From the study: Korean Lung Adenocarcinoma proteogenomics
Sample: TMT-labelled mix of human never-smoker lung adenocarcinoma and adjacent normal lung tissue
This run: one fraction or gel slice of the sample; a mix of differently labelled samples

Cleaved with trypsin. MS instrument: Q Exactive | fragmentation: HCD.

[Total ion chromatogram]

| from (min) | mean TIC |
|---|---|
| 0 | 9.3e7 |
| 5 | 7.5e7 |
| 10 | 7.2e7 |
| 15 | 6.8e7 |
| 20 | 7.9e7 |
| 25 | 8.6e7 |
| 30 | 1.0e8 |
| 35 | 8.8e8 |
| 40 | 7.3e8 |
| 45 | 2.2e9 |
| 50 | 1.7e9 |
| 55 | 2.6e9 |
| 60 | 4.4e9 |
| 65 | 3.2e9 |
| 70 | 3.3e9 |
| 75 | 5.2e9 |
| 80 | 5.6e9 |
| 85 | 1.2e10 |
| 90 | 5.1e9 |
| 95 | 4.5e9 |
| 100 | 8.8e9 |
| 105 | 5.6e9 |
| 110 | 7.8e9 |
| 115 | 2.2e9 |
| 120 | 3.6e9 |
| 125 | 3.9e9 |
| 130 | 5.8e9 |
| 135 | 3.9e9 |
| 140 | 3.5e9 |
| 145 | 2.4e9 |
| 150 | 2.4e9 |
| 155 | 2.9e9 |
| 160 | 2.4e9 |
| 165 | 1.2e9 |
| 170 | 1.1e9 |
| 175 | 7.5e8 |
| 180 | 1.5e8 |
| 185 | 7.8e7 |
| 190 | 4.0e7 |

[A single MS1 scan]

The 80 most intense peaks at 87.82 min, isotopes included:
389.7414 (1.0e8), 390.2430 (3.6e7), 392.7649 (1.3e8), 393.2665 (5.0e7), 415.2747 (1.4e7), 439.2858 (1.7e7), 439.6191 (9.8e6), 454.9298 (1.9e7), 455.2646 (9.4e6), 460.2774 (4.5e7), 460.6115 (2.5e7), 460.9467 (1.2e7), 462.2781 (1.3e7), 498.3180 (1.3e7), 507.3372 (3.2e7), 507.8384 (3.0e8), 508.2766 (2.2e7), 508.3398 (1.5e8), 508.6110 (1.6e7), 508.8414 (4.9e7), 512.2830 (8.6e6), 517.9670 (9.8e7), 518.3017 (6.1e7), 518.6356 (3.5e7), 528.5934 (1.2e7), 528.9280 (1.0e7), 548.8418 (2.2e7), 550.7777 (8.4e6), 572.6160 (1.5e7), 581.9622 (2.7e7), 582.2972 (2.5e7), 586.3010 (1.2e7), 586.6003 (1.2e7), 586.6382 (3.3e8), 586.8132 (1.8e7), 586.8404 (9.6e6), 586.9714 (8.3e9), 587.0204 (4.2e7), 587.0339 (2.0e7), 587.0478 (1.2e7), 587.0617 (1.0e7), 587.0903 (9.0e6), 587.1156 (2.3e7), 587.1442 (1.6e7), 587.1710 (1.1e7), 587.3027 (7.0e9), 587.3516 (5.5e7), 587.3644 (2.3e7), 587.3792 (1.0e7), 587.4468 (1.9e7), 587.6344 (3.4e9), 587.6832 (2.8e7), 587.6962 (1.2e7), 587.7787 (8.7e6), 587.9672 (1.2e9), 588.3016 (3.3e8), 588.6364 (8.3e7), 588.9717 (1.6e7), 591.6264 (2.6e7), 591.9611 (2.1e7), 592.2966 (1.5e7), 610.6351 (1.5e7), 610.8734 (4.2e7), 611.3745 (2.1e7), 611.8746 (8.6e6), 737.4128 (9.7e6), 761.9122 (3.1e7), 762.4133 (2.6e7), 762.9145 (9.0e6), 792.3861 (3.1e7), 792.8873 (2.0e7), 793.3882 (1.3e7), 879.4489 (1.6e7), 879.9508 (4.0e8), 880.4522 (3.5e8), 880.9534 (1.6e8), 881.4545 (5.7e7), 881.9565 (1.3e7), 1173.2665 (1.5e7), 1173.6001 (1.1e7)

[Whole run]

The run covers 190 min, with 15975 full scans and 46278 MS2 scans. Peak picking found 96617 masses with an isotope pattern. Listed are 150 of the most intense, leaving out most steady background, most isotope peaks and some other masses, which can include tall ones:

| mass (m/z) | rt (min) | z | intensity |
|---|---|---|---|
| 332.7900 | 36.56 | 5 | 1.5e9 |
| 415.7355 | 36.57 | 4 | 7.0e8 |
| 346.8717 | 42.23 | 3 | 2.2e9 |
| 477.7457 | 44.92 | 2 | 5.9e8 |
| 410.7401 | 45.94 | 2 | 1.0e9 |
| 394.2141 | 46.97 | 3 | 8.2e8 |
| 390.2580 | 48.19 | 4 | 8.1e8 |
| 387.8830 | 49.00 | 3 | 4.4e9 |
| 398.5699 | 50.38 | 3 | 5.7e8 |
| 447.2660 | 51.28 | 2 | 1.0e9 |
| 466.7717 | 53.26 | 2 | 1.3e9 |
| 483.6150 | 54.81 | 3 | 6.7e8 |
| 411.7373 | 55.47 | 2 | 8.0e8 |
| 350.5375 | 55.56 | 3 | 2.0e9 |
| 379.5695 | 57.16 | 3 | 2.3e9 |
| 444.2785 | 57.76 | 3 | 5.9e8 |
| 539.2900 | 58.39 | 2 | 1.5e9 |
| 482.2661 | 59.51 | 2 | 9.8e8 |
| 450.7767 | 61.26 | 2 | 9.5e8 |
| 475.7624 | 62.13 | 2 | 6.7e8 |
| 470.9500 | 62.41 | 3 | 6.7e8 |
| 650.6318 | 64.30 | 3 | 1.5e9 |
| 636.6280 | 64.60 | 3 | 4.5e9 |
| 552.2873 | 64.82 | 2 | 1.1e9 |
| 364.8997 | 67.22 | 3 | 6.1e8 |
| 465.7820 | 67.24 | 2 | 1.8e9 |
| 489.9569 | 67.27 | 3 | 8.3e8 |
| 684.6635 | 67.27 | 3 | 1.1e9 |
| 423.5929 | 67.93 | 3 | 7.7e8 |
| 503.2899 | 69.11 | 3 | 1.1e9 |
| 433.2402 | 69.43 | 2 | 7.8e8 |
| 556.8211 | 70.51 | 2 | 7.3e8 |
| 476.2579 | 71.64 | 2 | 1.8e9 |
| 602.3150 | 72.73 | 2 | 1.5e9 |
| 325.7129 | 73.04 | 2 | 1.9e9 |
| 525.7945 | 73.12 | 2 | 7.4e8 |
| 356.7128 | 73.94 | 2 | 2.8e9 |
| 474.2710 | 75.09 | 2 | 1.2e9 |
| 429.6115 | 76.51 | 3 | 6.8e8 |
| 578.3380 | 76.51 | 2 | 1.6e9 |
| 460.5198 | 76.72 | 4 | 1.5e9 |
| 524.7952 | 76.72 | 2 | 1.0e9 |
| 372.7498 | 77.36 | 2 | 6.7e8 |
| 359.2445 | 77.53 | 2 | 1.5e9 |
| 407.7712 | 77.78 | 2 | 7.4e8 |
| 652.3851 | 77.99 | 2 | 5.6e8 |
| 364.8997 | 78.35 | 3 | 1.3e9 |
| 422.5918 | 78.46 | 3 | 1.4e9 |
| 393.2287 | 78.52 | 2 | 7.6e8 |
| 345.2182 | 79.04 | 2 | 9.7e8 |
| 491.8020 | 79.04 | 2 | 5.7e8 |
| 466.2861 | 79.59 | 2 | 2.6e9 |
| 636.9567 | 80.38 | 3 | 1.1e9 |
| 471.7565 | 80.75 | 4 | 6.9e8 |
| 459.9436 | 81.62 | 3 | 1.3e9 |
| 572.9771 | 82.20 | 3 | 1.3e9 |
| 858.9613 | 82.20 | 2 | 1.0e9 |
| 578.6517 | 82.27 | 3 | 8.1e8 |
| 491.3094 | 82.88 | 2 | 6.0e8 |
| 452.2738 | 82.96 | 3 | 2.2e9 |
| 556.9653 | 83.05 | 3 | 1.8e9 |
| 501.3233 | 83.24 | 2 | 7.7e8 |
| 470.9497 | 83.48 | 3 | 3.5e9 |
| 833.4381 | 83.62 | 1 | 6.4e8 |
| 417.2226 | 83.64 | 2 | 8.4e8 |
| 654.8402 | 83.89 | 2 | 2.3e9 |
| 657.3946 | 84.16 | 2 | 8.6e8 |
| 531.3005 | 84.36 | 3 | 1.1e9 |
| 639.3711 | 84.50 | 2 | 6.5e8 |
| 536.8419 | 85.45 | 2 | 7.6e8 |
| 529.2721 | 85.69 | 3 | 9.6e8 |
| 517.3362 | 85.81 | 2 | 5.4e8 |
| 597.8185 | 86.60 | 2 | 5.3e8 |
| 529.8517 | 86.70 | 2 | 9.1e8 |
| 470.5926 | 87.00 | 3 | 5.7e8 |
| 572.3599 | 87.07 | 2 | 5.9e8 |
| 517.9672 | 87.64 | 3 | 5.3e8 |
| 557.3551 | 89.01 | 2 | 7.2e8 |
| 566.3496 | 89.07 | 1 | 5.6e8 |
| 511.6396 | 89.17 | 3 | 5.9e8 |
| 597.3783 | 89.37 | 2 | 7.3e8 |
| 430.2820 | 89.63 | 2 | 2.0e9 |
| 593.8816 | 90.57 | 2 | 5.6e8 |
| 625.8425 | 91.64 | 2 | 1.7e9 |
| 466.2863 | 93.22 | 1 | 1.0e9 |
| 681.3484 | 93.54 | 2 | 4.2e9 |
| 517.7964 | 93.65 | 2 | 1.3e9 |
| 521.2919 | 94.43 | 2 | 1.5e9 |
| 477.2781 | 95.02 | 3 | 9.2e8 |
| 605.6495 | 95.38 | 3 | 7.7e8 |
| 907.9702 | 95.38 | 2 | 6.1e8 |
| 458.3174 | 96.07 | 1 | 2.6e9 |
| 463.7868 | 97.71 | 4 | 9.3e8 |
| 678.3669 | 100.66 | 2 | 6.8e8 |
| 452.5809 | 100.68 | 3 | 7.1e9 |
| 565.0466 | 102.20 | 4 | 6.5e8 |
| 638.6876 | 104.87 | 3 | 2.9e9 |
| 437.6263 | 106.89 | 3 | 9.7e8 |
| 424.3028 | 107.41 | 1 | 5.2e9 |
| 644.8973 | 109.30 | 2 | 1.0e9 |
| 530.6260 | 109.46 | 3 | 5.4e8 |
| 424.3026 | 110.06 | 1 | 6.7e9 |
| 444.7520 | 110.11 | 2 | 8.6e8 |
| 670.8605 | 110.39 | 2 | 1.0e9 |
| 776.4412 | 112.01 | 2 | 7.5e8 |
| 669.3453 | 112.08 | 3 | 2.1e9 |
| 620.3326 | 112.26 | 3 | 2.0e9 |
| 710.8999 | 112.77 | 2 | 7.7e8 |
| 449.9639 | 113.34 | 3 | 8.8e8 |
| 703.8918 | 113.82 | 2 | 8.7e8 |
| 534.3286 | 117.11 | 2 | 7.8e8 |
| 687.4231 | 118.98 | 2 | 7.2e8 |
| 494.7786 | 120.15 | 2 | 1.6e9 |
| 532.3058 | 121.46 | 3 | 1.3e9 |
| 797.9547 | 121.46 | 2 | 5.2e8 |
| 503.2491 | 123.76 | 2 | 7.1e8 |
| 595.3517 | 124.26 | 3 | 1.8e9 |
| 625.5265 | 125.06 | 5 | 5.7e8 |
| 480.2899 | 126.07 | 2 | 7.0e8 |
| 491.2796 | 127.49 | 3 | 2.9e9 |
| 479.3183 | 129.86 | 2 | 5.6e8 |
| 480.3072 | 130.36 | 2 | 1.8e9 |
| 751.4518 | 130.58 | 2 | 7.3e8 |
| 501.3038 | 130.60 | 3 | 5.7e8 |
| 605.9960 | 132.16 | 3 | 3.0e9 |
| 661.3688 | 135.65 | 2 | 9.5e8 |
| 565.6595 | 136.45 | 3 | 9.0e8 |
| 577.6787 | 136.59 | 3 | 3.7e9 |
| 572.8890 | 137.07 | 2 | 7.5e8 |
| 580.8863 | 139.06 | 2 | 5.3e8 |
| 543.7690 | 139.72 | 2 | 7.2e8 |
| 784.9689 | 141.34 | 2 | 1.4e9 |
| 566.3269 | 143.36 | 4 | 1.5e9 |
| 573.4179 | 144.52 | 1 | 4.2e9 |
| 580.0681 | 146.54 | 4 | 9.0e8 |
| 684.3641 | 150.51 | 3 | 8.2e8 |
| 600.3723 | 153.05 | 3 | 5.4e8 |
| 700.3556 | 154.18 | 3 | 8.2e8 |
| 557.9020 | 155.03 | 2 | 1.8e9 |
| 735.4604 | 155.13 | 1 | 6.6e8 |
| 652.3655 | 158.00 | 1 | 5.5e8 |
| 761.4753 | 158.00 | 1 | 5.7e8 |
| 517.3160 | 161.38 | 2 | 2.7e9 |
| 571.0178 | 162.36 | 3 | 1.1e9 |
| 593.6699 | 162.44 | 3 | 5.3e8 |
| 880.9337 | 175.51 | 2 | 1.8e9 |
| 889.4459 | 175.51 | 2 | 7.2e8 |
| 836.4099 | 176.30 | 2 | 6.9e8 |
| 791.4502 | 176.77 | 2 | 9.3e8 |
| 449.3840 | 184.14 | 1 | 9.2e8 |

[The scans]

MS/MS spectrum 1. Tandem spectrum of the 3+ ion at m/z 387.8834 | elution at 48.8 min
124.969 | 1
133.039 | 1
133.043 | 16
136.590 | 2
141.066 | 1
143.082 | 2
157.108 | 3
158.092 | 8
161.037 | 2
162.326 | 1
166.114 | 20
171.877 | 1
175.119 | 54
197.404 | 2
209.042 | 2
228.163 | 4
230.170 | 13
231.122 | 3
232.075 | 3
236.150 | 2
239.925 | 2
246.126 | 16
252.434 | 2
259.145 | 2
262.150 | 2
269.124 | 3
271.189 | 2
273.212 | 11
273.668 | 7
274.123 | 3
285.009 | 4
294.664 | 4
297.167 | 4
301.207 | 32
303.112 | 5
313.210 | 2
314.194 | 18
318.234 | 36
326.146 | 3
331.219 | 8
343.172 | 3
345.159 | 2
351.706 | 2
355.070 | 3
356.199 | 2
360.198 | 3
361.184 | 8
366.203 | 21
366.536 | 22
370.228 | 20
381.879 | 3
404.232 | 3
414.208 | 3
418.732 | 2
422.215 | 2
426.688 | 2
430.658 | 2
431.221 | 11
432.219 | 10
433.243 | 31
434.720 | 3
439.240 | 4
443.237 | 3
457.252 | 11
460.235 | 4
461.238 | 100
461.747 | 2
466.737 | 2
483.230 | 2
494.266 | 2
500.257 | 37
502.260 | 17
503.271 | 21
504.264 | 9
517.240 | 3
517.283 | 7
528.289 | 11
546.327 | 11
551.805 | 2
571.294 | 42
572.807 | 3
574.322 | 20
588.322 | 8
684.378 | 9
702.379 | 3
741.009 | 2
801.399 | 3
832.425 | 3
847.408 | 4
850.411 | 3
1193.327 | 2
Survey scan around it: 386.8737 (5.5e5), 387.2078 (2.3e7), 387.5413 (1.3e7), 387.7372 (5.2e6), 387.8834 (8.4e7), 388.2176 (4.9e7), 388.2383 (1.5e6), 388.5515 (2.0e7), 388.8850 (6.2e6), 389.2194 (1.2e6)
What each peak is: 175.119 [y1 +R], 588.322 [y4 +HYL], 294.664 [y4^2], 431.221 [y6^2 +C[+57.0215]I], 301.207 [b1 +[+229.1629]-A], 461.238 [b2 +C[+57.0215]], 574.322 [b3 +I], 356.199 [b4^2 +H], 494.266 [b6^2 +YL], 157.108 [y1-H2O], 158.092 [y1-NH3], 571.294 [y4-NH3], 684.378 [y5-NH3], 273.212 [a1], 433.243 [a2], 546.327 [a3], 381.879 [precursor-H2O^3], 246.126 [internal C[+57.0215]I-CO], 274.123 [internal C[+57.0215]I], 133.043 [Imm-C(cam)], 230.170 [intact tag]
Sequences that fit:
1) [+229.1629]-AC[+57.0215]IHYLR [low, 55%]
2) [+229.1629]-ASWAREGR [very low, 15%]
3) something unlisted [very low, 30%]

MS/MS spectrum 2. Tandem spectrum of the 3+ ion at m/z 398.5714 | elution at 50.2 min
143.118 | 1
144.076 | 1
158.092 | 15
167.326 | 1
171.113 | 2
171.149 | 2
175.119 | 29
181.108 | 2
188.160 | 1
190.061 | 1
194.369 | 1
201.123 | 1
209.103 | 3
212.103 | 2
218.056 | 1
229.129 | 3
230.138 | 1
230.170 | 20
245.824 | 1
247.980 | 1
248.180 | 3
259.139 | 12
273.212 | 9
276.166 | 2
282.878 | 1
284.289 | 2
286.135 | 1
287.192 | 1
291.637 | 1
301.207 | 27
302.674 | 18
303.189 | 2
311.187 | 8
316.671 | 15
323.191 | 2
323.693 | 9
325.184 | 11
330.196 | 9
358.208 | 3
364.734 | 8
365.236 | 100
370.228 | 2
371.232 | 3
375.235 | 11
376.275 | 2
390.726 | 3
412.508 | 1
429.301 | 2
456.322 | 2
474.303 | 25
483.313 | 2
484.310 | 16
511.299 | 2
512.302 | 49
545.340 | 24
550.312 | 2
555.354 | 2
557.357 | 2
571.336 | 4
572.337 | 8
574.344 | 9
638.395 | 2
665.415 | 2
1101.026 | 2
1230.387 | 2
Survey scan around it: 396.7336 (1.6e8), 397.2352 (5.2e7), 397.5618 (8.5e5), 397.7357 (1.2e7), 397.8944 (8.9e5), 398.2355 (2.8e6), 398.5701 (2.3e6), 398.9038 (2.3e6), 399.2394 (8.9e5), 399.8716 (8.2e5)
What each peak is: 175.119 [y1 +R], 276.166 [y2 +T], 375.235 [y3 +V], 474.303 [y4 +V], 545.340 [y5 +A], 301.207 [b1 +[+229.1629]-A], 512.302 [b3 +PN], 325.184 [b4^2 +H], 158.092 [y1-NH3], 259.139 [y2-NH3], 358.208 [y3-NH3], 316.671 [b4-NH3^2], 273.212 [a1], 484.310 [a3], 143.118 [internal AV-CO], 171.113 [internal AV], 181.108 [internal HA-CO], 201.123 [internal VT], 209.103 [internal HA], 212.103 [internal PN], 371.232 [internal AVVT], 230.170 [intact tag]
Sequences that fit:
1) [+229.1629]-APNHAVVTR [high, 99%]

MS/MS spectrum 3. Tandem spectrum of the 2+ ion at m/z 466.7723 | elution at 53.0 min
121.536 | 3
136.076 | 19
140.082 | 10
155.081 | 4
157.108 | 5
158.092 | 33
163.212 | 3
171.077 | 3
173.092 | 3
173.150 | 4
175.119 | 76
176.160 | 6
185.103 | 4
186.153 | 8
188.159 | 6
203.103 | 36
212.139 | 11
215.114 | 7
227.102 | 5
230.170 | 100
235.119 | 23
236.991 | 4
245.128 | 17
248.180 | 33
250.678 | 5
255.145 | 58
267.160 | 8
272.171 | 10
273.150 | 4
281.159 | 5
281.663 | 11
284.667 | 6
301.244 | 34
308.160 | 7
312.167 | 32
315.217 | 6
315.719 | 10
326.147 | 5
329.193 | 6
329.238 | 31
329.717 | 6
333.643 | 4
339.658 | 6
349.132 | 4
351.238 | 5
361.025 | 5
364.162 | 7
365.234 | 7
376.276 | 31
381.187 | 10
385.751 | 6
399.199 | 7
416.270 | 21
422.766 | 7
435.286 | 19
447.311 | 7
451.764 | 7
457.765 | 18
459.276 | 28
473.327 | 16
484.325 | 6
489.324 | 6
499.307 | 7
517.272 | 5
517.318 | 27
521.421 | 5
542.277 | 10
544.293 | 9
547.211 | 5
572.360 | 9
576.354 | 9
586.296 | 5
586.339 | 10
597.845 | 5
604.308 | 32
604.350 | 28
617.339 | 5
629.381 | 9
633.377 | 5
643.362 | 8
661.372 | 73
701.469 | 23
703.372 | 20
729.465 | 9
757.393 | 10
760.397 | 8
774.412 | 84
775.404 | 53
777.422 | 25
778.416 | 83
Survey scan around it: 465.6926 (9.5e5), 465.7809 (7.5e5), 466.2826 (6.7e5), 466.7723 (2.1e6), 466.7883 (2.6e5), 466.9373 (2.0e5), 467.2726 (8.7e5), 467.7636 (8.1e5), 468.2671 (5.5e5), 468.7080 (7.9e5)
What each peak is: 175.119 [y1 +R], 272.171 [y2 +P], 329.193 [y3 +G], 517.272 [y5 +TS], 604.308 [y6 +S], 329.238 [b1 +[+229.1629]-V], 416.270 [b2 +S], 517.318 [b3 +T], 604.350 [b4 +S], 661.372 [b5 +G], 157.108 [y1-H2O], 158.092 [y1-NH3], 255.145 [y2-NH3], 312.167 [y3-NH3], 399.199 [y4-NH3], 586.296 [y6-H2O], 499.307 [b3-H2O], 586.339 [b4-H2O], 643.362 [b5-H2O], 301.244 [a1], 489.324 [a3], 576.354 [a4], 633.377 [a5], 457.765 [precursor-H2O^2], 230.170 [intact tag]
Sequences that fit:
1) [+229.1629]-VSTSGPR [high, 99%]

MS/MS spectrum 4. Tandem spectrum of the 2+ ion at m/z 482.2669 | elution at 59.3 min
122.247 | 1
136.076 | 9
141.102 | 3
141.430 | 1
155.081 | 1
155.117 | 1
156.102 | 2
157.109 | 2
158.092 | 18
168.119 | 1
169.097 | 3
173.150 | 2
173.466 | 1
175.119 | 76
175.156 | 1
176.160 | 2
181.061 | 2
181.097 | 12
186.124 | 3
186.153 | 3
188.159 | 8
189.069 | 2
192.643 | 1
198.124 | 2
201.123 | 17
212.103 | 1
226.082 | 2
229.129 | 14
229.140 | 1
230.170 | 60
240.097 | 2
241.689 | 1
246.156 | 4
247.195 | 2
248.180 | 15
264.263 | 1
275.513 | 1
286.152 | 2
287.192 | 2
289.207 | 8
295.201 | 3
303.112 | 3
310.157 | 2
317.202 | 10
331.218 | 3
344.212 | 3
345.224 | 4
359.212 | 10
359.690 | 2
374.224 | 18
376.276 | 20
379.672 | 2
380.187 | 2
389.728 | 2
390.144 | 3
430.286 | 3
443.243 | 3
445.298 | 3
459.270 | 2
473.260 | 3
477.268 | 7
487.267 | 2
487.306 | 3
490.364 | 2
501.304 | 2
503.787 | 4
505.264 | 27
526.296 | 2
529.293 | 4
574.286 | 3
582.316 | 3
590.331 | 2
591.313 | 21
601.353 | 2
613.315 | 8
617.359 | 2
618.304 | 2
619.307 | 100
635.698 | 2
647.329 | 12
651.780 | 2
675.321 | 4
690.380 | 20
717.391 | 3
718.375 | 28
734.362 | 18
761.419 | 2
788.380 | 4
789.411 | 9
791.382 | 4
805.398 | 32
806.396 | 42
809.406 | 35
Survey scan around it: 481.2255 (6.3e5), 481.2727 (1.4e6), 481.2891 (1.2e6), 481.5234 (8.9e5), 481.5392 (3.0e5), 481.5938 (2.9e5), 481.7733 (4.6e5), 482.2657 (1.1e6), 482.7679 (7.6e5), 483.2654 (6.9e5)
What each peak is: 175.119 [y1 +R], 246.156 [y2 +A], 345.224 [y3 +V], 459.270 [y4 +N], 647.329 [y6 +GM], 317.202 [b1 +[+229.1629]-S], 374.224 [b2 +G], 505.264 [b3 +M], 619.307 [b4 +N], 718.375 [b5 +V], 789.411 [b6 +A], 157.109 [y1-H2O], 158.092 [y1-NH3], 229.129 [y2-NH3], 289.207 [a1], 477.268 [a3], 591.313 [a4], 690.380 [a5], 761.419 [a6], 473.260 [precursor-H2O^2], 189.069 [internal GM], 303.112 [internal GMN], 230.170 [intact tag]
Sequences that fit:
1) [+229.1629]-SGMNVAR [high, 99%]

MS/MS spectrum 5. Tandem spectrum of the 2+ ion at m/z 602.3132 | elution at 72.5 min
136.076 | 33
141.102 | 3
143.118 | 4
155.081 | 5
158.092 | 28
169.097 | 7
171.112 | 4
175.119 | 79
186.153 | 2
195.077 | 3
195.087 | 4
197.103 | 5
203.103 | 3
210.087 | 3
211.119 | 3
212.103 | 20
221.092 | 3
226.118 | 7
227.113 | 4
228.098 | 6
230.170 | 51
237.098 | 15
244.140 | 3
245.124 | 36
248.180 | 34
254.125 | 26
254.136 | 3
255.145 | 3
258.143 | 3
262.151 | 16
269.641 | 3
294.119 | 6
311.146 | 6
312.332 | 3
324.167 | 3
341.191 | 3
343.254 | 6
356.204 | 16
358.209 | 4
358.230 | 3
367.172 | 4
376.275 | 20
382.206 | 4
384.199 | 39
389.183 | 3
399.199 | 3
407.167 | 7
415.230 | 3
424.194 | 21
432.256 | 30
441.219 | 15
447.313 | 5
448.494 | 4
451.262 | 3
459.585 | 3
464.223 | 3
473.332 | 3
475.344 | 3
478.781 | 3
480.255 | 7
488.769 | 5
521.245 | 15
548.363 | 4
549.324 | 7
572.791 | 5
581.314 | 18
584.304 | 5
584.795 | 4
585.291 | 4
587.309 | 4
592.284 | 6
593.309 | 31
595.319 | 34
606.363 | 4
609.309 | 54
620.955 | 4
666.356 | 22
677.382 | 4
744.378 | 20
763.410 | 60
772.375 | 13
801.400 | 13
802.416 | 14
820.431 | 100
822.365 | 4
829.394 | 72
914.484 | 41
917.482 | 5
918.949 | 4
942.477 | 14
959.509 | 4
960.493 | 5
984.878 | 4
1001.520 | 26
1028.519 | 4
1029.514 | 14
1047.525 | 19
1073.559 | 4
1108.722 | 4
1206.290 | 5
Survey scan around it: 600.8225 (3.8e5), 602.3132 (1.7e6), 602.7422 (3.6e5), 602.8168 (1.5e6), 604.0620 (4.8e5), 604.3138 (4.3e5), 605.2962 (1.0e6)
What each peak is: 175.119 [y1 +R], 262.151 [y2 +S], 432.256 [y4 +GL], 595.319 [y5 +Y], 666.356 [y6 +A], 763.410 [y7 +P], 382.206 [y7^2], 820.431 [y8 +G], 488.769 [y9^2 +R], 228.098 [b2 +[+42.0106]-AN], 384.199 [b3 +R], 441.219 [b4 +G], 269.641 [b5^2 +P], 609.309 [b6 +A], 772.375 [b7 +Y], 829.394 [b8 +G], 942.477 [b9 +L], 1029.514 [b10 +S], 158.092 [y1-NH3], 244.140 [y2-H2O], 245.124 [y2-NH3], 358.209 [y3-NH3], 415.230 [y4-NH3], 802.416 [y8-H2O], 959.509 [y9-NH3], 480.255 [y9-NH3^2], 210.087 [b2-H2O], 367.172 [b3-NH3], 424.194 [b4-NH3], 521.245 [b5-NH3], 592.284 [b6-NH3], 356.204 [a3], 581.314 [a6], 744.378 [a7], 801.400 [a8], 914.484 [a9], 1001.520 [a10], 593.309 [precursor-H2O^2], 141.102 [internal PA-CO], 143.118 [internal GL-CO], 155.081 [internal GP], 169.097 [internal PA], 171.112 [internal GL], 221.092 [internal YG], 226.118 [internal GPA], 258.143 [internal GLS], 389.183 [internal GPAY], 136.076 [Imm-Y]
Sequences that fit:
1) [+42.0106]-ANRGPAYGLSR [high, 99%]

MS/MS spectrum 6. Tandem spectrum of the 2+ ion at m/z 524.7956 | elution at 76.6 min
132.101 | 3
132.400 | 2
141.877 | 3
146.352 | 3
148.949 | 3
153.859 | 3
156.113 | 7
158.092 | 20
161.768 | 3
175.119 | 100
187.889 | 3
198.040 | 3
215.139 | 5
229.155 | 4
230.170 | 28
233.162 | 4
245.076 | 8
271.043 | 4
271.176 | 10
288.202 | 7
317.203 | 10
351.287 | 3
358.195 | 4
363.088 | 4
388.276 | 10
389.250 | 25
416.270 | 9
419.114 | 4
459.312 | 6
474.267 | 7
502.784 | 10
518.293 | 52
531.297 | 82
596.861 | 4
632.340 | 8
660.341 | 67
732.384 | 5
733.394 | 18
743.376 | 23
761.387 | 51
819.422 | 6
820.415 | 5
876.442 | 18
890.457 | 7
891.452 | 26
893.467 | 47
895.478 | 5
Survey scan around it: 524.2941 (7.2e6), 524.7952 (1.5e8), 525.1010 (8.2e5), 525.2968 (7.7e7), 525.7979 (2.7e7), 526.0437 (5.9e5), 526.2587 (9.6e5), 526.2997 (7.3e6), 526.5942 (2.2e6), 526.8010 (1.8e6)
What each peak is: 175.119 [y1 +R], 288.202 [y2 +L], 389.250 [y3 +T], 518.293 [y4 +E], 732.384 [y6 +VD], 317.203 [b1 +[+229.1629]-S], 416.270 [b2 +V], 531.297 [b3 +D], 660.341 [b4 +E], 761.387 [b5 +T], 158.092 [y1-NH3], 271.176 [y2-NH3], 743.376 [b5-H2O], 388.276 [a2], 632.340 [a4], 733.394 [a5], 215.139 [internal TL], 245.076 [internal DE], 230.170 [intact tag]
Sequences that fit:
1) [+229.1629]-SVDETLR [high, 99%]

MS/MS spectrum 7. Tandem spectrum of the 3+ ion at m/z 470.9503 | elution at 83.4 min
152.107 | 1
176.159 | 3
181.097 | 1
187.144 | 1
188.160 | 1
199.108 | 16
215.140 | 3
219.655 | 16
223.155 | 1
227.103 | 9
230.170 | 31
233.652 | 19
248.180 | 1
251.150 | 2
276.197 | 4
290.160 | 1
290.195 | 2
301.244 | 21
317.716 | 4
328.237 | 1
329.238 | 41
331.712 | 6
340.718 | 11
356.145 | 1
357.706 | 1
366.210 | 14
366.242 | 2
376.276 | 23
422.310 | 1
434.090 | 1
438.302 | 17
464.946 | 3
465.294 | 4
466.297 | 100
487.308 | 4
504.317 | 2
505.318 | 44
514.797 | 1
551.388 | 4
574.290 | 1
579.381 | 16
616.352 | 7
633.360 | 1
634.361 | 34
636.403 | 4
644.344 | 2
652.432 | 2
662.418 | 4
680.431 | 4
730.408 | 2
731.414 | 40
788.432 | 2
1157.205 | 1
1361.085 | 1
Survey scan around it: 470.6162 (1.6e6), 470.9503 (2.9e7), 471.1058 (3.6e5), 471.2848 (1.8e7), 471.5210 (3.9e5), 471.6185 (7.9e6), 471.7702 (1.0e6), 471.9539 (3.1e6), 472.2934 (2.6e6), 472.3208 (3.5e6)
What each peak is: 376.276 [y1 +K[+229.1629]], 505.318 [y2 +E], 634.361 [y3 +E], 731.414 [y4 +P], 366.210 [y4^2], 329.238 [b1 +[+229.1629]-V], 466.297 [b2 +H], 233.652 [b2^2], 579.381 [b3 +L], 290.195 [b3^2], 680.431 [b4 +T], 340.718 [b4^2], 487.308 [y2-H2O], 616.352 [y3-H2O], 662.418 [b4-H2O], 331.712 [b4-H2O^2], 301.244 [a1], 438.302 [a2], 551.388 [a3], 652.432 [a4], 464.946 [precursor-H2O^3], 181.097 [internal TP-H2O], 187.144 [internal LT-CO], 199.108 [internal TP], 215.140 [internal LT], 223.155 [internal HL-CO], 227.103 [internal PE], 251.150 [internal HL], 356.145 [internal PEE], 230.170 [intact tag]
Sequences that fit:
1) [+229.1629]-VHLTPEEK[+229.1629] [high, 99%]

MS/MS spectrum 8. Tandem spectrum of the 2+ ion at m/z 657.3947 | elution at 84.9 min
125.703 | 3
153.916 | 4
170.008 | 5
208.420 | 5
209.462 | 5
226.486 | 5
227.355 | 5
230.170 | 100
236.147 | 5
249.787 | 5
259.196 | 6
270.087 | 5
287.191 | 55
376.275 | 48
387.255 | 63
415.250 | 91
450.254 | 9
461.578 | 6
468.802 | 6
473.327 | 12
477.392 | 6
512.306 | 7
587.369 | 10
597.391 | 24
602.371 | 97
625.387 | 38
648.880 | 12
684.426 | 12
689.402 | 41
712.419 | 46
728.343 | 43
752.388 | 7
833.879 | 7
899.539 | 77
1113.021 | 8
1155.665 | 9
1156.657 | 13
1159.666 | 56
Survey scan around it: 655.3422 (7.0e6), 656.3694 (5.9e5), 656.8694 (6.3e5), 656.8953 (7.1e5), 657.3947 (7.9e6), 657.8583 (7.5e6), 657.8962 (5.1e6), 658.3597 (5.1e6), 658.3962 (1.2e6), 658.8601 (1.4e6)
What each peak is: 376.275 [y1 +K[+229.1629]], 602.371 [y3 +PE], 689.402 [y4 +S], 899.539 [y6 +PL], 287.191 [b1 +[+229.1629]-G], 415.250 [b2 +Q], 512.306 [b3 +P], 625.387 [b4 +L], 712.419 [b5 +S], 259.196 [a1], 387.255 [a2], 597.391 [a4], 684.426 [a5], 648.880 [precursor-NH3^2], 230.170 [intact tag]
Sequences that fit:
1) [+229.1629]-GQPLSPEK[+229.1629] [high, 99%]

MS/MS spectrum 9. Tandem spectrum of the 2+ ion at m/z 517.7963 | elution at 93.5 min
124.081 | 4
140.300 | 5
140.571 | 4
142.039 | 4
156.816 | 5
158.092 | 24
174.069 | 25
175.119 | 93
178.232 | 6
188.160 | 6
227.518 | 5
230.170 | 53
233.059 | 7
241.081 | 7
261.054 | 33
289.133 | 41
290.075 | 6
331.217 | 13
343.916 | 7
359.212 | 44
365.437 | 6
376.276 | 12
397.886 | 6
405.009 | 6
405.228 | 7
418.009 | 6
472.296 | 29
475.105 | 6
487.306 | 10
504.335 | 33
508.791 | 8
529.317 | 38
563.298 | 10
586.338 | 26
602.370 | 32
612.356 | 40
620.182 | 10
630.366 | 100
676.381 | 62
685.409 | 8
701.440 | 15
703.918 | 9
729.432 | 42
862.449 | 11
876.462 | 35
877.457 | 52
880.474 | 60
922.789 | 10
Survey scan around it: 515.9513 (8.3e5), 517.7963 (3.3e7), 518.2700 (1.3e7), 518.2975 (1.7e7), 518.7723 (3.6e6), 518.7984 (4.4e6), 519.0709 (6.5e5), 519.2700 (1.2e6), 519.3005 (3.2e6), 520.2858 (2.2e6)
What each peak is: 175.119 [y1 +R], 405.228 [y3 +VM], 563.298 [y5 +GT], 676.381 [y6 +L], 359.212 [b1 +[+229.1629]-E], 472.296 [b2 +L], 529.317 [b3 +G], 630.366 [b4 +T], 729.432 [b5 +V], 158.092 [y1-NH3], 289.133 [y2-NH3], 612.356 [b4-H2O], 331.217 [a1], 602.370 [a4], 701.440 [a5], 508.791 [precursor-H2O^2], 230.170 [intact tag]
Sequences that fit:
1) [+229.1629]-ELGTVMR [high, 98%]

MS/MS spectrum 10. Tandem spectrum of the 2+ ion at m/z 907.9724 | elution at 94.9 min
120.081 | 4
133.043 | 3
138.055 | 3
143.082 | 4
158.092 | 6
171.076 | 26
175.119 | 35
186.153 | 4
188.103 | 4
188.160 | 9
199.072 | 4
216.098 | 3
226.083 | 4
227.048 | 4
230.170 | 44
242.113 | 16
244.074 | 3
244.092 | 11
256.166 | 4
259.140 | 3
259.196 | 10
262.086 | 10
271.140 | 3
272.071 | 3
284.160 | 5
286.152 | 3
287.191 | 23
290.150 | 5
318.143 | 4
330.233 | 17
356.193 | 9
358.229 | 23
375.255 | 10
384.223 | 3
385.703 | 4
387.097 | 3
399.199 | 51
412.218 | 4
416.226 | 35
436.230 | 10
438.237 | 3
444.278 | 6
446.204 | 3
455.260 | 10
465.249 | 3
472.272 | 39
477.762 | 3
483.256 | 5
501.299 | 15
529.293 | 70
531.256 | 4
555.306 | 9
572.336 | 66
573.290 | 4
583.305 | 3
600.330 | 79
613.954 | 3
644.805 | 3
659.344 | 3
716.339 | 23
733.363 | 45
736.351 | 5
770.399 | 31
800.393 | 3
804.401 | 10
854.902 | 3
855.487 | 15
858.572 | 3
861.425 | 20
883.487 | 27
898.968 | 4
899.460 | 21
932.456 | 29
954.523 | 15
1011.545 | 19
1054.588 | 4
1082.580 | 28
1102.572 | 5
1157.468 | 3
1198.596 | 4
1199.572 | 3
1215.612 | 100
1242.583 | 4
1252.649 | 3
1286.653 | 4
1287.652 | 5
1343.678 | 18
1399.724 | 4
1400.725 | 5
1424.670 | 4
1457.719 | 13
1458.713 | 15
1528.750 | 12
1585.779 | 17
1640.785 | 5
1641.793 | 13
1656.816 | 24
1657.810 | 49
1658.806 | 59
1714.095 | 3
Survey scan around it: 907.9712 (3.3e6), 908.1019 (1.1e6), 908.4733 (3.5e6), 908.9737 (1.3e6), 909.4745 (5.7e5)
What each peak is: 175.119 [y1 +R], 416.226 [y4 +P[+15.9949]GA], 733.363 [y7 +P[+15.9949]GF], 804.401 [y8 +A], 861.425 [y9 +G], 932.456 [y10 +A], 1102.572 [y12 +GI], 1215.612 [y13 +P[+15.9949]], 1286.653 [y14 +A], 1343.678 [y15 +G], 1457.719 [y16 +N], 1528.750 [y17 +A], 287.191 [b1 +[+229.1629]-G], 358.229 [b2 +A], 472.272 [b3 +N], 529.293 [b4 +G], 600.330 [b5 +A], 770.399 [b7 +P[+15.9949]G], 883.487 [b8 +I], 954.523 [b9 +A], 1011.545 [b10 +G], 1082.580 [b11 +A], 1252.649 [b13 +P[+15.9949]G], 1399.724 [b14 +F], 158.092 [y1-NH3], 286.152 [y3-NH3], 399.199 [y4-NH3], 716.339 [y7-NH3], 1198.596 [y13-NH3], 583.305 [b5-NH3], 259.196 [a1], 330.233 [a2], 444.278 [a3], 501.299 [a4], 572.336 [a5], 855.487 [a8], 1054.588 [a11], 898.968 [precursor-H2O^2], 899.460 [precursor-NH3^2], 143.082 [internal P[+15.9949]G-CO], 171.076 [internal P[+15.9949]G], 242.113 [internal GAP[+15.9949]], 284.160 [internal P[+15.9949]GI], 318.143 [internal P[+15.9949]GF], 412.218 [internal P[+15.9949]GIAG], 483.256 [internal P[+15.9949]GIAGA], 120.081 [Imm-F], 230.170 [intact tag], 1287.652 [y14 13C], 1400.725 [b14 13C], 1458.713 [y16 13C]
Sequences that fit:
1) [+229.1629]-GANGAP[+15.9949]GIAGAP[+15.9949]GFP[+15.9949]GAR [medium, 75%]
2) something unlisted [very low, 25%]

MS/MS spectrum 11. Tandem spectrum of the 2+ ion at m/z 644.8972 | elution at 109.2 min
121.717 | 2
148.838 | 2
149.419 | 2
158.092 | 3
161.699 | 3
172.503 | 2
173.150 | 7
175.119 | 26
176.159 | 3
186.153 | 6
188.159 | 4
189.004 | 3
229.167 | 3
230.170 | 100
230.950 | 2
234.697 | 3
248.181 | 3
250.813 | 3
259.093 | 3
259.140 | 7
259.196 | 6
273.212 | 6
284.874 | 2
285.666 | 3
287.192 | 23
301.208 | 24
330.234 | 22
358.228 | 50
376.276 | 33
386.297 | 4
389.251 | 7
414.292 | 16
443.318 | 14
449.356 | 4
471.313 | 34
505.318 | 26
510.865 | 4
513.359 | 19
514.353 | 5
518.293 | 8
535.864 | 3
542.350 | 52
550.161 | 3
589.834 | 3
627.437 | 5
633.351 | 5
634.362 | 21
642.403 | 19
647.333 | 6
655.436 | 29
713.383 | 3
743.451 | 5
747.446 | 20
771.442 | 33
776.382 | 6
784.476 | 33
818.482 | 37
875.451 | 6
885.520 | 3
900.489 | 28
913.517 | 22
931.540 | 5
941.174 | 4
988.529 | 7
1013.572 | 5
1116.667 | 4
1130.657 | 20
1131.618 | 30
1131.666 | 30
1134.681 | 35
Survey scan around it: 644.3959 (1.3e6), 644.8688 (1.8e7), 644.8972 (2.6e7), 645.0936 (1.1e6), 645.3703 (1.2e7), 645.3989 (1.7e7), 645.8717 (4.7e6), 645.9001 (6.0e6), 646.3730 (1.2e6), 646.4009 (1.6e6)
What each peak is: 376.276 [y1 +K[+229.1629]], 505.318 [y2 +E], 634.362 [y3 +E], 747.446 [y4 +L], 818.482 [y5 +A], 287.192 [b1 +[+229.1629]-G], 358.228 [b2 +A], 471.313 [b3 +L], 542.350 [b4 +A], 655.436 [b5 +L], 784.476 [b6 +E], 913.517 [b7 +E], 259.196 [a1], 330.234 [a2], 443.318 [a3], 514.353 [a4], 627.437 [a5], 885.520 [a7], 259.093 [internal EE], 230.170 [intact tag]
Sequences that fit:
1) [+229.1629]-GALALEEK[+229.1629] [high, 99%]
Likely interfering peptide: [+229.1629]-ALVEEEITR [z=2] - 175.119 [y1], 389.251 [y3], 414.292 [b2], 513.359 [b3], 518.293 [y4], 642.403 [b4], 647.333 [y5], 771.442 [b5], 776.382 [y6], 875.451 [y7], 900.489 [b6], 988.529 [y8], 1013.572 [b7]

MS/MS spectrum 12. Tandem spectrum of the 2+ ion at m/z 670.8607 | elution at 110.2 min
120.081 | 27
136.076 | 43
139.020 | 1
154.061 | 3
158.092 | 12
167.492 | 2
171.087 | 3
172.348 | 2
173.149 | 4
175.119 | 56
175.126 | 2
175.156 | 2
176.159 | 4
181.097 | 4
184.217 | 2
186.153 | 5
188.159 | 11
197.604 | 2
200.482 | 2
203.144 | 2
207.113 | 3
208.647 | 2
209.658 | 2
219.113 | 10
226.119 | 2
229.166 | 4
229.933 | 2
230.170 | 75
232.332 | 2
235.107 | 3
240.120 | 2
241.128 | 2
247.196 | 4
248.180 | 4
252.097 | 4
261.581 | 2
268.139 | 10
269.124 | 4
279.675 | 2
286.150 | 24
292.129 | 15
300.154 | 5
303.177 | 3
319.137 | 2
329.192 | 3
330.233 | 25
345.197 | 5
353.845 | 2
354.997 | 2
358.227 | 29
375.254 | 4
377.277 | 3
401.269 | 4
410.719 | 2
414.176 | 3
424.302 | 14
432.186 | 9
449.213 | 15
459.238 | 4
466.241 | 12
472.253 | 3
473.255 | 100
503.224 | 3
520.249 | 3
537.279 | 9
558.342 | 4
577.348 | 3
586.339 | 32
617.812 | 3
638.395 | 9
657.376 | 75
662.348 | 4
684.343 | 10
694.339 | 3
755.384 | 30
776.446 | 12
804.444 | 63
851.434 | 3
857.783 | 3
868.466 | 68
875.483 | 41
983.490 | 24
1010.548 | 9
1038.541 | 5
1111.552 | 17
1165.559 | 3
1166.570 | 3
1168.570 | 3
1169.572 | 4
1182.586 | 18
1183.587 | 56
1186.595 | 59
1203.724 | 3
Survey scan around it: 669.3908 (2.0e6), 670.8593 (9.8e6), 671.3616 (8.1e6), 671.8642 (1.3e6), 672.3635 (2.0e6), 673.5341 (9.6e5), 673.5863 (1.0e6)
What each peak is: 175.119 [y1 +R], 303.177 [y2 +Q], 466.241 [y3 +Y], 537.279 [y4 +A], 684.343 [y5 +F], 755.384 [y6 +A], 868.466 [y7 +I], 983.490 [y8 +D], 358.227 [b1 +[+229.1629]-Q], 473.255 [b2 +D], 586.339 [b3 +I], 657.376 [b4 +A], 804.444 [b5 +F], 875.483 [b6 +A], 1038.541 [b7 +Y], 158.092 [y1-NH3], 286.150 [y2-NH3], 449.213 [y3-NH3], 520.249 [y4-NH3], 851.434 [y7-NH3], 330.233 [a1], 558.342 [a3], 776.446 [a5], 1010.548 [a7], 662.348 [precursor-NH3^2], 207.113 [internal AY-CO], 219.113 [internal AF], 235.107 [internal AY], 292.129 [internal YQ], 300.154 [internal DIA], 120.081 [Imm-F], 136.076 [Imm-Y], 230.170 [intact tag]
Sequences that fit:
1) [+229.1629]-QDIAFAYQR [high, 99%]

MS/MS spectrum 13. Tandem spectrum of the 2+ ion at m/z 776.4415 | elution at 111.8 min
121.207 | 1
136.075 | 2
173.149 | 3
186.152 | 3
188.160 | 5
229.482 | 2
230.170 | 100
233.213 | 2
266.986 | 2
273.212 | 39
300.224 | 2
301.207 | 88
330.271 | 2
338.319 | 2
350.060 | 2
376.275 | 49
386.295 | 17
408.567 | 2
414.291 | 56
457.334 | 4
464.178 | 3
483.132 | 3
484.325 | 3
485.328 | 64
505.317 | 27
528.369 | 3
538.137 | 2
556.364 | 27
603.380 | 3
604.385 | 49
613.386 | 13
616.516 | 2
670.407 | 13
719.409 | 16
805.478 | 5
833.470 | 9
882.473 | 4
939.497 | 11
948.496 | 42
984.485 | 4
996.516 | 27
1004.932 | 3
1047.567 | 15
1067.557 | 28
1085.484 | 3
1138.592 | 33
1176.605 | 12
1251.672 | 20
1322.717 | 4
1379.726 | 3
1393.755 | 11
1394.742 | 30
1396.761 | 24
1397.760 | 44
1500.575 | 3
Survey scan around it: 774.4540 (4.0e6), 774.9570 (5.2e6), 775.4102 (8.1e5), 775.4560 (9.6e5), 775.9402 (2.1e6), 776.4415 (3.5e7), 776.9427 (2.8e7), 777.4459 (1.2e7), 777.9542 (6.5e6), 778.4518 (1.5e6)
What each peak is: 376.275 [y1 +K[+229.1629]], 505.317 [y2 +E], 604.385 [y3 +V], 719.409 [y4 +D], 882.473 [y5 +Y], 939.497 [y6 +G], 996.516 [y7 +G], 1067.557 [y8 +A], 1138.592 [y9 +A], 1251.672 [y10 +L], 301.207 [b1 +[+229.1629]-A], 414.291 [b2 +L], 485.328 [b3 +A], 556.364 [b4 +A], 613.386 [b5 +G], 670.407 [b6 +G], 833.470 [b7 +Y], 948.496 [b8 +D], 1047.567 [b9 +V], 1176.605 [b10 +E], 273.212 [a1], 386.295 [a2], 457.334 [a3], 528.369 [a4], 805.478 [a7], 136.075 [Imm-Y], 230.170 [intact tag]
Sequences that fit:
1) [+229.1629]-ALAAGGYDVEK[+229.1629] [high, 99%]

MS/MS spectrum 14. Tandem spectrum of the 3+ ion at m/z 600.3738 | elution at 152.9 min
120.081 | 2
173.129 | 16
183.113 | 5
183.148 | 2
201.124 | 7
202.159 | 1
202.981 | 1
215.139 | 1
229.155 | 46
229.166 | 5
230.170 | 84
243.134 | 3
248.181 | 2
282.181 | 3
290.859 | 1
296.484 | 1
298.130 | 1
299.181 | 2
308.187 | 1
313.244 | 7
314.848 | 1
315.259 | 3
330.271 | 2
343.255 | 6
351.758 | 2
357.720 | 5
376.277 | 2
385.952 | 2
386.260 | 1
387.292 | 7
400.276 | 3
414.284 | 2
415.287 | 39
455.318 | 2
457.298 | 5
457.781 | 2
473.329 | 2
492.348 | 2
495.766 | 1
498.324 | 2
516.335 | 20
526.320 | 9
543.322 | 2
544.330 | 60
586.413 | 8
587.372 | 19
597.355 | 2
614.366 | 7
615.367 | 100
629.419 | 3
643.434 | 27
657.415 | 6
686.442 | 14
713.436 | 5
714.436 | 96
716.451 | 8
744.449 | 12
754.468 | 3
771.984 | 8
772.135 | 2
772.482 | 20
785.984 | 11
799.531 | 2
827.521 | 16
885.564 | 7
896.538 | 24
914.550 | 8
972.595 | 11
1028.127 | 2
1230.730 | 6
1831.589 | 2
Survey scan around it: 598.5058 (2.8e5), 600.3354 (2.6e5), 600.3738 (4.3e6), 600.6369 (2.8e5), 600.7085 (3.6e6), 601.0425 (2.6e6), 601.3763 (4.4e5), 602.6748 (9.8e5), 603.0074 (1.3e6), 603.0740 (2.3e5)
What each peak is: 229.155 [y2 +PL], 586.413 [y3 +K[+229.1629]], 643.434 [y4 +G], 772.482 [y5 +E], 885.564 [y6 +L], 972.595 [y7 +S], 343.255 [b1 +[+229.1629]-L], 400.276 [b2 +G], 457.298 [b3 +G], 544.330 [b4 +S], 615.367 [b5 +A], 714.436 [b6 +V], 827.521 [b7 +I], 914.550 [b8 +S], 785.984 [b12^2], 754.468 [y5-H2O], 526.320 [b4-H2O], 597.355 [b5-H2O], 896.538 [b8-H2O], 315.259 [a1], 516.335 [a4], 587.372 [a5], 686.442 [a6], 173.129 [internal IS-CO], 183.113 [internal IS-H2O], 201.124 [internal IS], 215.139 [internal LE-CO], 243.134 [internal LE], 387.292 [internal GK[+229.1629]-CO], 415.287 [internal GK[+229.1629]], 455.318 [internal K[+229.1629]P], 657.415 [internal LEGK[+229.1629]], 230.170 [intact tag]
Sequences that fit:
1) [+229.1629]-LGGSAVISLEGK[+229.1629]PL [high, 99%]

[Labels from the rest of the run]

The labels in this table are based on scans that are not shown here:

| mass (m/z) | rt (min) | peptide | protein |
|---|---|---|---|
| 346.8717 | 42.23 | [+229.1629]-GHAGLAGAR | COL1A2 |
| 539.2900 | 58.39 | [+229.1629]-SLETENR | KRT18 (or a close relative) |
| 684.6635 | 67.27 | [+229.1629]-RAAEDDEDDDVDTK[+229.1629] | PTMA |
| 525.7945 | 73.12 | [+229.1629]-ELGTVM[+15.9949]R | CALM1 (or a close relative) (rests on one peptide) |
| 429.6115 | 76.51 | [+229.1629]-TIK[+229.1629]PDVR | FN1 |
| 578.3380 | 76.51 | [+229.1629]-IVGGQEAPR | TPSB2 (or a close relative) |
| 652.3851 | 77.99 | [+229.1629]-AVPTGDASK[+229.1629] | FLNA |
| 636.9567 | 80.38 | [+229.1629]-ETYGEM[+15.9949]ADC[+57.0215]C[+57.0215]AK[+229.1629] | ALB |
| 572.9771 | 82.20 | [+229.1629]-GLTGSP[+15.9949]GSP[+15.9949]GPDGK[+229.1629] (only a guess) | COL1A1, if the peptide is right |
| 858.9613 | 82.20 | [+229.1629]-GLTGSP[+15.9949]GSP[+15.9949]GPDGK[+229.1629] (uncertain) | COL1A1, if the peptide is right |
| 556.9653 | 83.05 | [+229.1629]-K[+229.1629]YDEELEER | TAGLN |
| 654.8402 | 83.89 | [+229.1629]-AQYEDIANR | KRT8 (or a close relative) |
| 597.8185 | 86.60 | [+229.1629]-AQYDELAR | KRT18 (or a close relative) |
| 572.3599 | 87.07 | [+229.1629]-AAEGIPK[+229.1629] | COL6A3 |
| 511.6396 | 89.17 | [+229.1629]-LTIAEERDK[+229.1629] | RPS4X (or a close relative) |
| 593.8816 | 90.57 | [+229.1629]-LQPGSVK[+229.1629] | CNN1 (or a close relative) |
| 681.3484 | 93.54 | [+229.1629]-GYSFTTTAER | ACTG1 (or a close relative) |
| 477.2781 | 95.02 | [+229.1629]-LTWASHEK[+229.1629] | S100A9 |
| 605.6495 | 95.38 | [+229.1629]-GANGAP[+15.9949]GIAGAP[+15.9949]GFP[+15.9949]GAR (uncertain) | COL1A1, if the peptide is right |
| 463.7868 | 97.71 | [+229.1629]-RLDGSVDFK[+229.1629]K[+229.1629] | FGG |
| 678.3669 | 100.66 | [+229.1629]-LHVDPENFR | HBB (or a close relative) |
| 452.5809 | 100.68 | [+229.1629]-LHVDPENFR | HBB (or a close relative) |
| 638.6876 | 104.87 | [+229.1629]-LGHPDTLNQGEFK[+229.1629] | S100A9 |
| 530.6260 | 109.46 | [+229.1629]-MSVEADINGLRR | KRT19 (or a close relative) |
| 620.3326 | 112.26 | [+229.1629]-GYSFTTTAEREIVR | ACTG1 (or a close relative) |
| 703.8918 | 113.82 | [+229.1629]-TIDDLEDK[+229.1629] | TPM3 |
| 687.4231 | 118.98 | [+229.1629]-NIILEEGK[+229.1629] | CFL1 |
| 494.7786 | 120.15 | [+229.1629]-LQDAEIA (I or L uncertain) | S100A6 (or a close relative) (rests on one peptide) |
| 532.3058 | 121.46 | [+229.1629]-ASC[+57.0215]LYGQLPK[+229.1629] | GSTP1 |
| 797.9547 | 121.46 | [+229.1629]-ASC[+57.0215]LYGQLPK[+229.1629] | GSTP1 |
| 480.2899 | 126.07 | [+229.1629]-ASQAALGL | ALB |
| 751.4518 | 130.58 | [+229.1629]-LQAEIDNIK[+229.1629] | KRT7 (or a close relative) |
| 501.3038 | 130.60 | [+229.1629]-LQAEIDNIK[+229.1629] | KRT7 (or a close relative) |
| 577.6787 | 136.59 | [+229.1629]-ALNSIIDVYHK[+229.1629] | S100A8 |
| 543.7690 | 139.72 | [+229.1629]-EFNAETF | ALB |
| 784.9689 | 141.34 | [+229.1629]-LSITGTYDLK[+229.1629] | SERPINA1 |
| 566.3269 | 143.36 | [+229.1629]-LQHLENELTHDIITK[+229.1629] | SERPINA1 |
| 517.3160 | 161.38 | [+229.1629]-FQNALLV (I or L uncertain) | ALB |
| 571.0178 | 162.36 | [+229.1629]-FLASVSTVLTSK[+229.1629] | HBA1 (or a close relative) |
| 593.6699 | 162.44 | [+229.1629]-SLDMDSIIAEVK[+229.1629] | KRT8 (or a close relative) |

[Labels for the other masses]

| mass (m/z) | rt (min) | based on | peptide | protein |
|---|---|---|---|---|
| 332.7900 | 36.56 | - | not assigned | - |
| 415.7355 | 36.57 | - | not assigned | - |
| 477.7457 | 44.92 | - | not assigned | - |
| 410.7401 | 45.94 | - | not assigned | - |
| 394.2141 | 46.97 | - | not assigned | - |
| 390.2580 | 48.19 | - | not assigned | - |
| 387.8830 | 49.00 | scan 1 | [+229.1629]-AC[+57.0215]IHYLR (uncertain) | OTUD4, if the peptide is right |
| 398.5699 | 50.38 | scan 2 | [+229.1629]-APNHAVVTR | TF |
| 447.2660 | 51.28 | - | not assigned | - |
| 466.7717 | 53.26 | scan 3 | [+229.1629]-VSTSGPR | KRT8 (or a close relative) |
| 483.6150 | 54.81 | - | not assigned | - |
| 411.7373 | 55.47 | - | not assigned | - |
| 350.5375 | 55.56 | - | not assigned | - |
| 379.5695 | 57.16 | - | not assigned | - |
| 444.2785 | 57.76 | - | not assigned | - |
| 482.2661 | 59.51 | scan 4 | [+229.1629]-SGMNVAR | PKM |
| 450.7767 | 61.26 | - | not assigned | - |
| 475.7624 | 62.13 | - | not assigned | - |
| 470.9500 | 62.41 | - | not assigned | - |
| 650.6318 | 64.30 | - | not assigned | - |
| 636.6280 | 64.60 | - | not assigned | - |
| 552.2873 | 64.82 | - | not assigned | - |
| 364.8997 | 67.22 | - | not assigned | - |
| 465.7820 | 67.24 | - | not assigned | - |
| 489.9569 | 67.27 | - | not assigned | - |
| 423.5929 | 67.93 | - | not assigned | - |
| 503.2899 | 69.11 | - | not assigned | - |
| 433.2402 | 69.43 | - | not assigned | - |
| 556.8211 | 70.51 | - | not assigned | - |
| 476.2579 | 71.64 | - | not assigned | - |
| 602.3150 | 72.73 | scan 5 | [+42.0106]-ANRGPAYGLSR | TAGLN2 |
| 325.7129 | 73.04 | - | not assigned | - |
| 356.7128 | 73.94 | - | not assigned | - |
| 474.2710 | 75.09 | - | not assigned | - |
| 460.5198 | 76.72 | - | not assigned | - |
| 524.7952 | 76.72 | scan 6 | [+229.1629]-SVDETLR | PRDX1 (or a close relative) |
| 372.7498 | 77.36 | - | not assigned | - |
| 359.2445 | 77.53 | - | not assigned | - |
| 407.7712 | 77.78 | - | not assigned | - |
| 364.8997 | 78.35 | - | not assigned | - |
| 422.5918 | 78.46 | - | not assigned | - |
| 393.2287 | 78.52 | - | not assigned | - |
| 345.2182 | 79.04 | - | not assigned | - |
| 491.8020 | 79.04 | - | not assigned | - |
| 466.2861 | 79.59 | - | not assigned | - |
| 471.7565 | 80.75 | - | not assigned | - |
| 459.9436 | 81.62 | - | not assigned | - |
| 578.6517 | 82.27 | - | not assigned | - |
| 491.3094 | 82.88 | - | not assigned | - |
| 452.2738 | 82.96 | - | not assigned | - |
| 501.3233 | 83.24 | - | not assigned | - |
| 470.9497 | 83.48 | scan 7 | [+229.1629]-VHLTPEEK[+229.1629] | HBB (or a close relative) |
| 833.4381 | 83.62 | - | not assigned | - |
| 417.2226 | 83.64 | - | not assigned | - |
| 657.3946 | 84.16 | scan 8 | [+229.1629]-GQPLSPEK[+229.1629] | IGHM |
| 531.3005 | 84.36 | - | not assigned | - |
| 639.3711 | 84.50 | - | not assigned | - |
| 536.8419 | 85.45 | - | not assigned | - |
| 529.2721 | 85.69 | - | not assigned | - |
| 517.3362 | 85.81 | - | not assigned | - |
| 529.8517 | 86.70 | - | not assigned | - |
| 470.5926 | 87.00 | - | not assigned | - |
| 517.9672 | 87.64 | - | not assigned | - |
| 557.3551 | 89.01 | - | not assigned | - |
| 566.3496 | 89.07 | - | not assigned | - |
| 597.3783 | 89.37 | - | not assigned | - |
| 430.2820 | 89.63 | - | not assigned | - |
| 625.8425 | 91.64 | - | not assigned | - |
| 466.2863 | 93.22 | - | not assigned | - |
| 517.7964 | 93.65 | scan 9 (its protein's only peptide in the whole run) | [+229.1629]-ELGTVMR | CALM1 (or a close relative) (rests on one peptide) |
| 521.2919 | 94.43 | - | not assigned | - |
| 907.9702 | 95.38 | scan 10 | [+229.1629]-GANGAP[+15.9949]GIAGAP[+15.9949]GFP[+15.9949]GAR (uncertain) | COL1A1, if the peptide is right |
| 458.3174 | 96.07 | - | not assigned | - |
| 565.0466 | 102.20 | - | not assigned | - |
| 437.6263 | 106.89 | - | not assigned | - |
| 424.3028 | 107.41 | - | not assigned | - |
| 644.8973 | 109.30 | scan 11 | [+229.1629]-GALALEEK[+229.1629] | MYH9 |
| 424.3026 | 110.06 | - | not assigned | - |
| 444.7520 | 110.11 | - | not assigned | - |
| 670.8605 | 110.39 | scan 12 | [+229.1629]-QDIAFAYQR | ANXA2 |
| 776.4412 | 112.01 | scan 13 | [+229.1629]-ALAAGGYDVEK[+229.1629] | H1-5 |
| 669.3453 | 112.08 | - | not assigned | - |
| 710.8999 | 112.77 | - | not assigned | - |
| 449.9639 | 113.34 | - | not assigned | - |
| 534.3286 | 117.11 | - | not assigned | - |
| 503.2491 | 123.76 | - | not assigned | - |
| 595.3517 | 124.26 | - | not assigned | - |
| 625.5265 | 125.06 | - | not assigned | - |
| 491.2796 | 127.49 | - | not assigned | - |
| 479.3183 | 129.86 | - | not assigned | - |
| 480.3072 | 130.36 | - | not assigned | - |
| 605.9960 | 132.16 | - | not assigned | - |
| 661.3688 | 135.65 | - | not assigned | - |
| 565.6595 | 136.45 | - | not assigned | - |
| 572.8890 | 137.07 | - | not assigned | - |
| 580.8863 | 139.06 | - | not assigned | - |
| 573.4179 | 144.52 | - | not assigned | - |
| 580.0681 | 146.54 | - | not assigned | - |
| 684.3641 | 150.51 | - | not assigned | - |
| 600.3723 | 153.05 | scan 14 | [+229.1629]-LGGSAVISLEGK[+229.1629]PL | CFL1 |
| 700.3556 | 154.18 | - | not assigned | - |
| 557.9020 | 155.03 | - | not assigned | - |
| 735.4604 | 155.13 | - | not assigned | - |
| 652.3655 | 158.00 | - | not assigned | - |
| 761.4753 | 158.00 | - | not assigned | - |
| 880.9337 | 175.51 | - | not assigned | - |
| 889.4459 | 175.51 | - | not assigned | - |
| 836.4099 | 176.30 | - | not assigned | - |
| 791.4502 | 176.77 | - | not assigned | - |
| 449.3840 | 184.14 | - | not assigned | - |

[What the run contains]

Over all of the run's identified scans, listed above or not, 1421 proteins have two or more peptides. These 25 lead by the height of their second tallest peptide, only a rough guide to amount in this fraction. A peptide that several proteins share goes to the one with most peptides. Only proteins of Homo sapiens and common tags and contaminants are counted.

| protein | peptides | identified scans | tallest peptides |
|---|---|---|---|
| Hemoglobin subunit beta (HBB, P68871) | 17 | 47 | 7.1e9 3.5e9 4.9e8 |
| Albumin (ALB, P02768) | 75 | 142 | 2.7e9 2.4e9 1.1e9 |
| Actin, cytoplasmic 2 (ACTG1, P63261) | 29 | 52 | 4.2e9 2.0e9 3.9e8 |
| Alpha-1-antitrypsin (SERPINA1, P01009) | 11 | 26 | 1.5e9 1.4e9 6.4e7 |
| Keratin, type II cytoskeletal 8 (KRT8, P05787) | 18 | 31 | 2.3e9 1.3e9 5.3e8 |
| Hemoglobin subunit alpha (HBA1, P69905) | 17 | 40 | 8.3e9 1.1e9 5.8e7 |
| Peroxiredoxin-1 (PRDX1, Q06830) | 4 | 9 | 1.8e9 1.0e9 2.5e6 |
| Protein S100-A9 (S100A9, P06702) | 7 | 29 | 2.9e9 9.2e8 2.4e8 |
| Collagen alpha-1(I) chain (COL1A1, P02452) | 17 | 34 | 1.3e9 7.7e8 1.1e8 |
| Myosin-9 (MYH9, P35579) | 31 | 50 | 1.0e9 5.7e8 3.7e8 |
| Annexin A2 (ANXA2, P07355) | 14 | 22 | 1.0e9 5.5e8 9.5e7 |
| Cofilin-1 (CFL1, P23528) | 5 | 9 | 7.2e8 5.4e8 4.8e6 |
| Keratin, type I cytoskeletal 18 (KRT18, P05783) | 17 | 22 | 1.5e9 5.3e8 2.2e8 |
| Keratin, type I cytoskeletal 19 (KRT19, P08727) | 15 | 28 | 5.4e8 5.2e8 1.3e8 |
| Filamin-A (FLNA, P21333) | 24 | 40 | 5.6e8 4.9e8 2.3e8 |
| Protein disulfide-isomerase (P4HB, P07237) | 11 | 17 | 7.6e8 4.9e8 1.4e8 |
| Pyruvate kinase PKM (PKM, P14618) | 20 | 34 | 9.8e8 4.5e8 9.0e7 |
| Haptoglobin (HP, P00738) | 9 | 16 | 4.5e8 4.4e8 2.4e7 |
| Annexin A1 (ANXA1, P04083) | 7 | 10 | 5.1e8 4.4e8 6.5e6 |
| Talin-1 (TLN1, Q9Y490) | 17 | 25 | 3.2e8 3.2e8 2.1e8 |
| Dolichyl-diphosphooligosaccharide--protein glycosyltransferase subunit 1 (RPN1, P04843) | 4 | 7 | 3.2e8 2.9e8 1.4e8 |
| Collagen alpha-2(I) chain (COL1A2, P08123) | 12 | 19 | 2.2e9 2.7e8 1.3e8 |
| L-lactate dehydrogenase A chain (LDHA, P00338) | 13 | 19 | 1.1e9 2.5e8 8.3e7 |
| Protein disulfide-isomerase A6 (PDIA6, Q15084) | 5 | 8 | 3.4e8 2.4e8 5.4e6 |
| All-trans-retinol dehydrogenase [NAD(+)] ADH1B (ADH1B, P00325) (or a close relative) | 3 | 7 | 4.4e8 2.3e8 1.1e6 |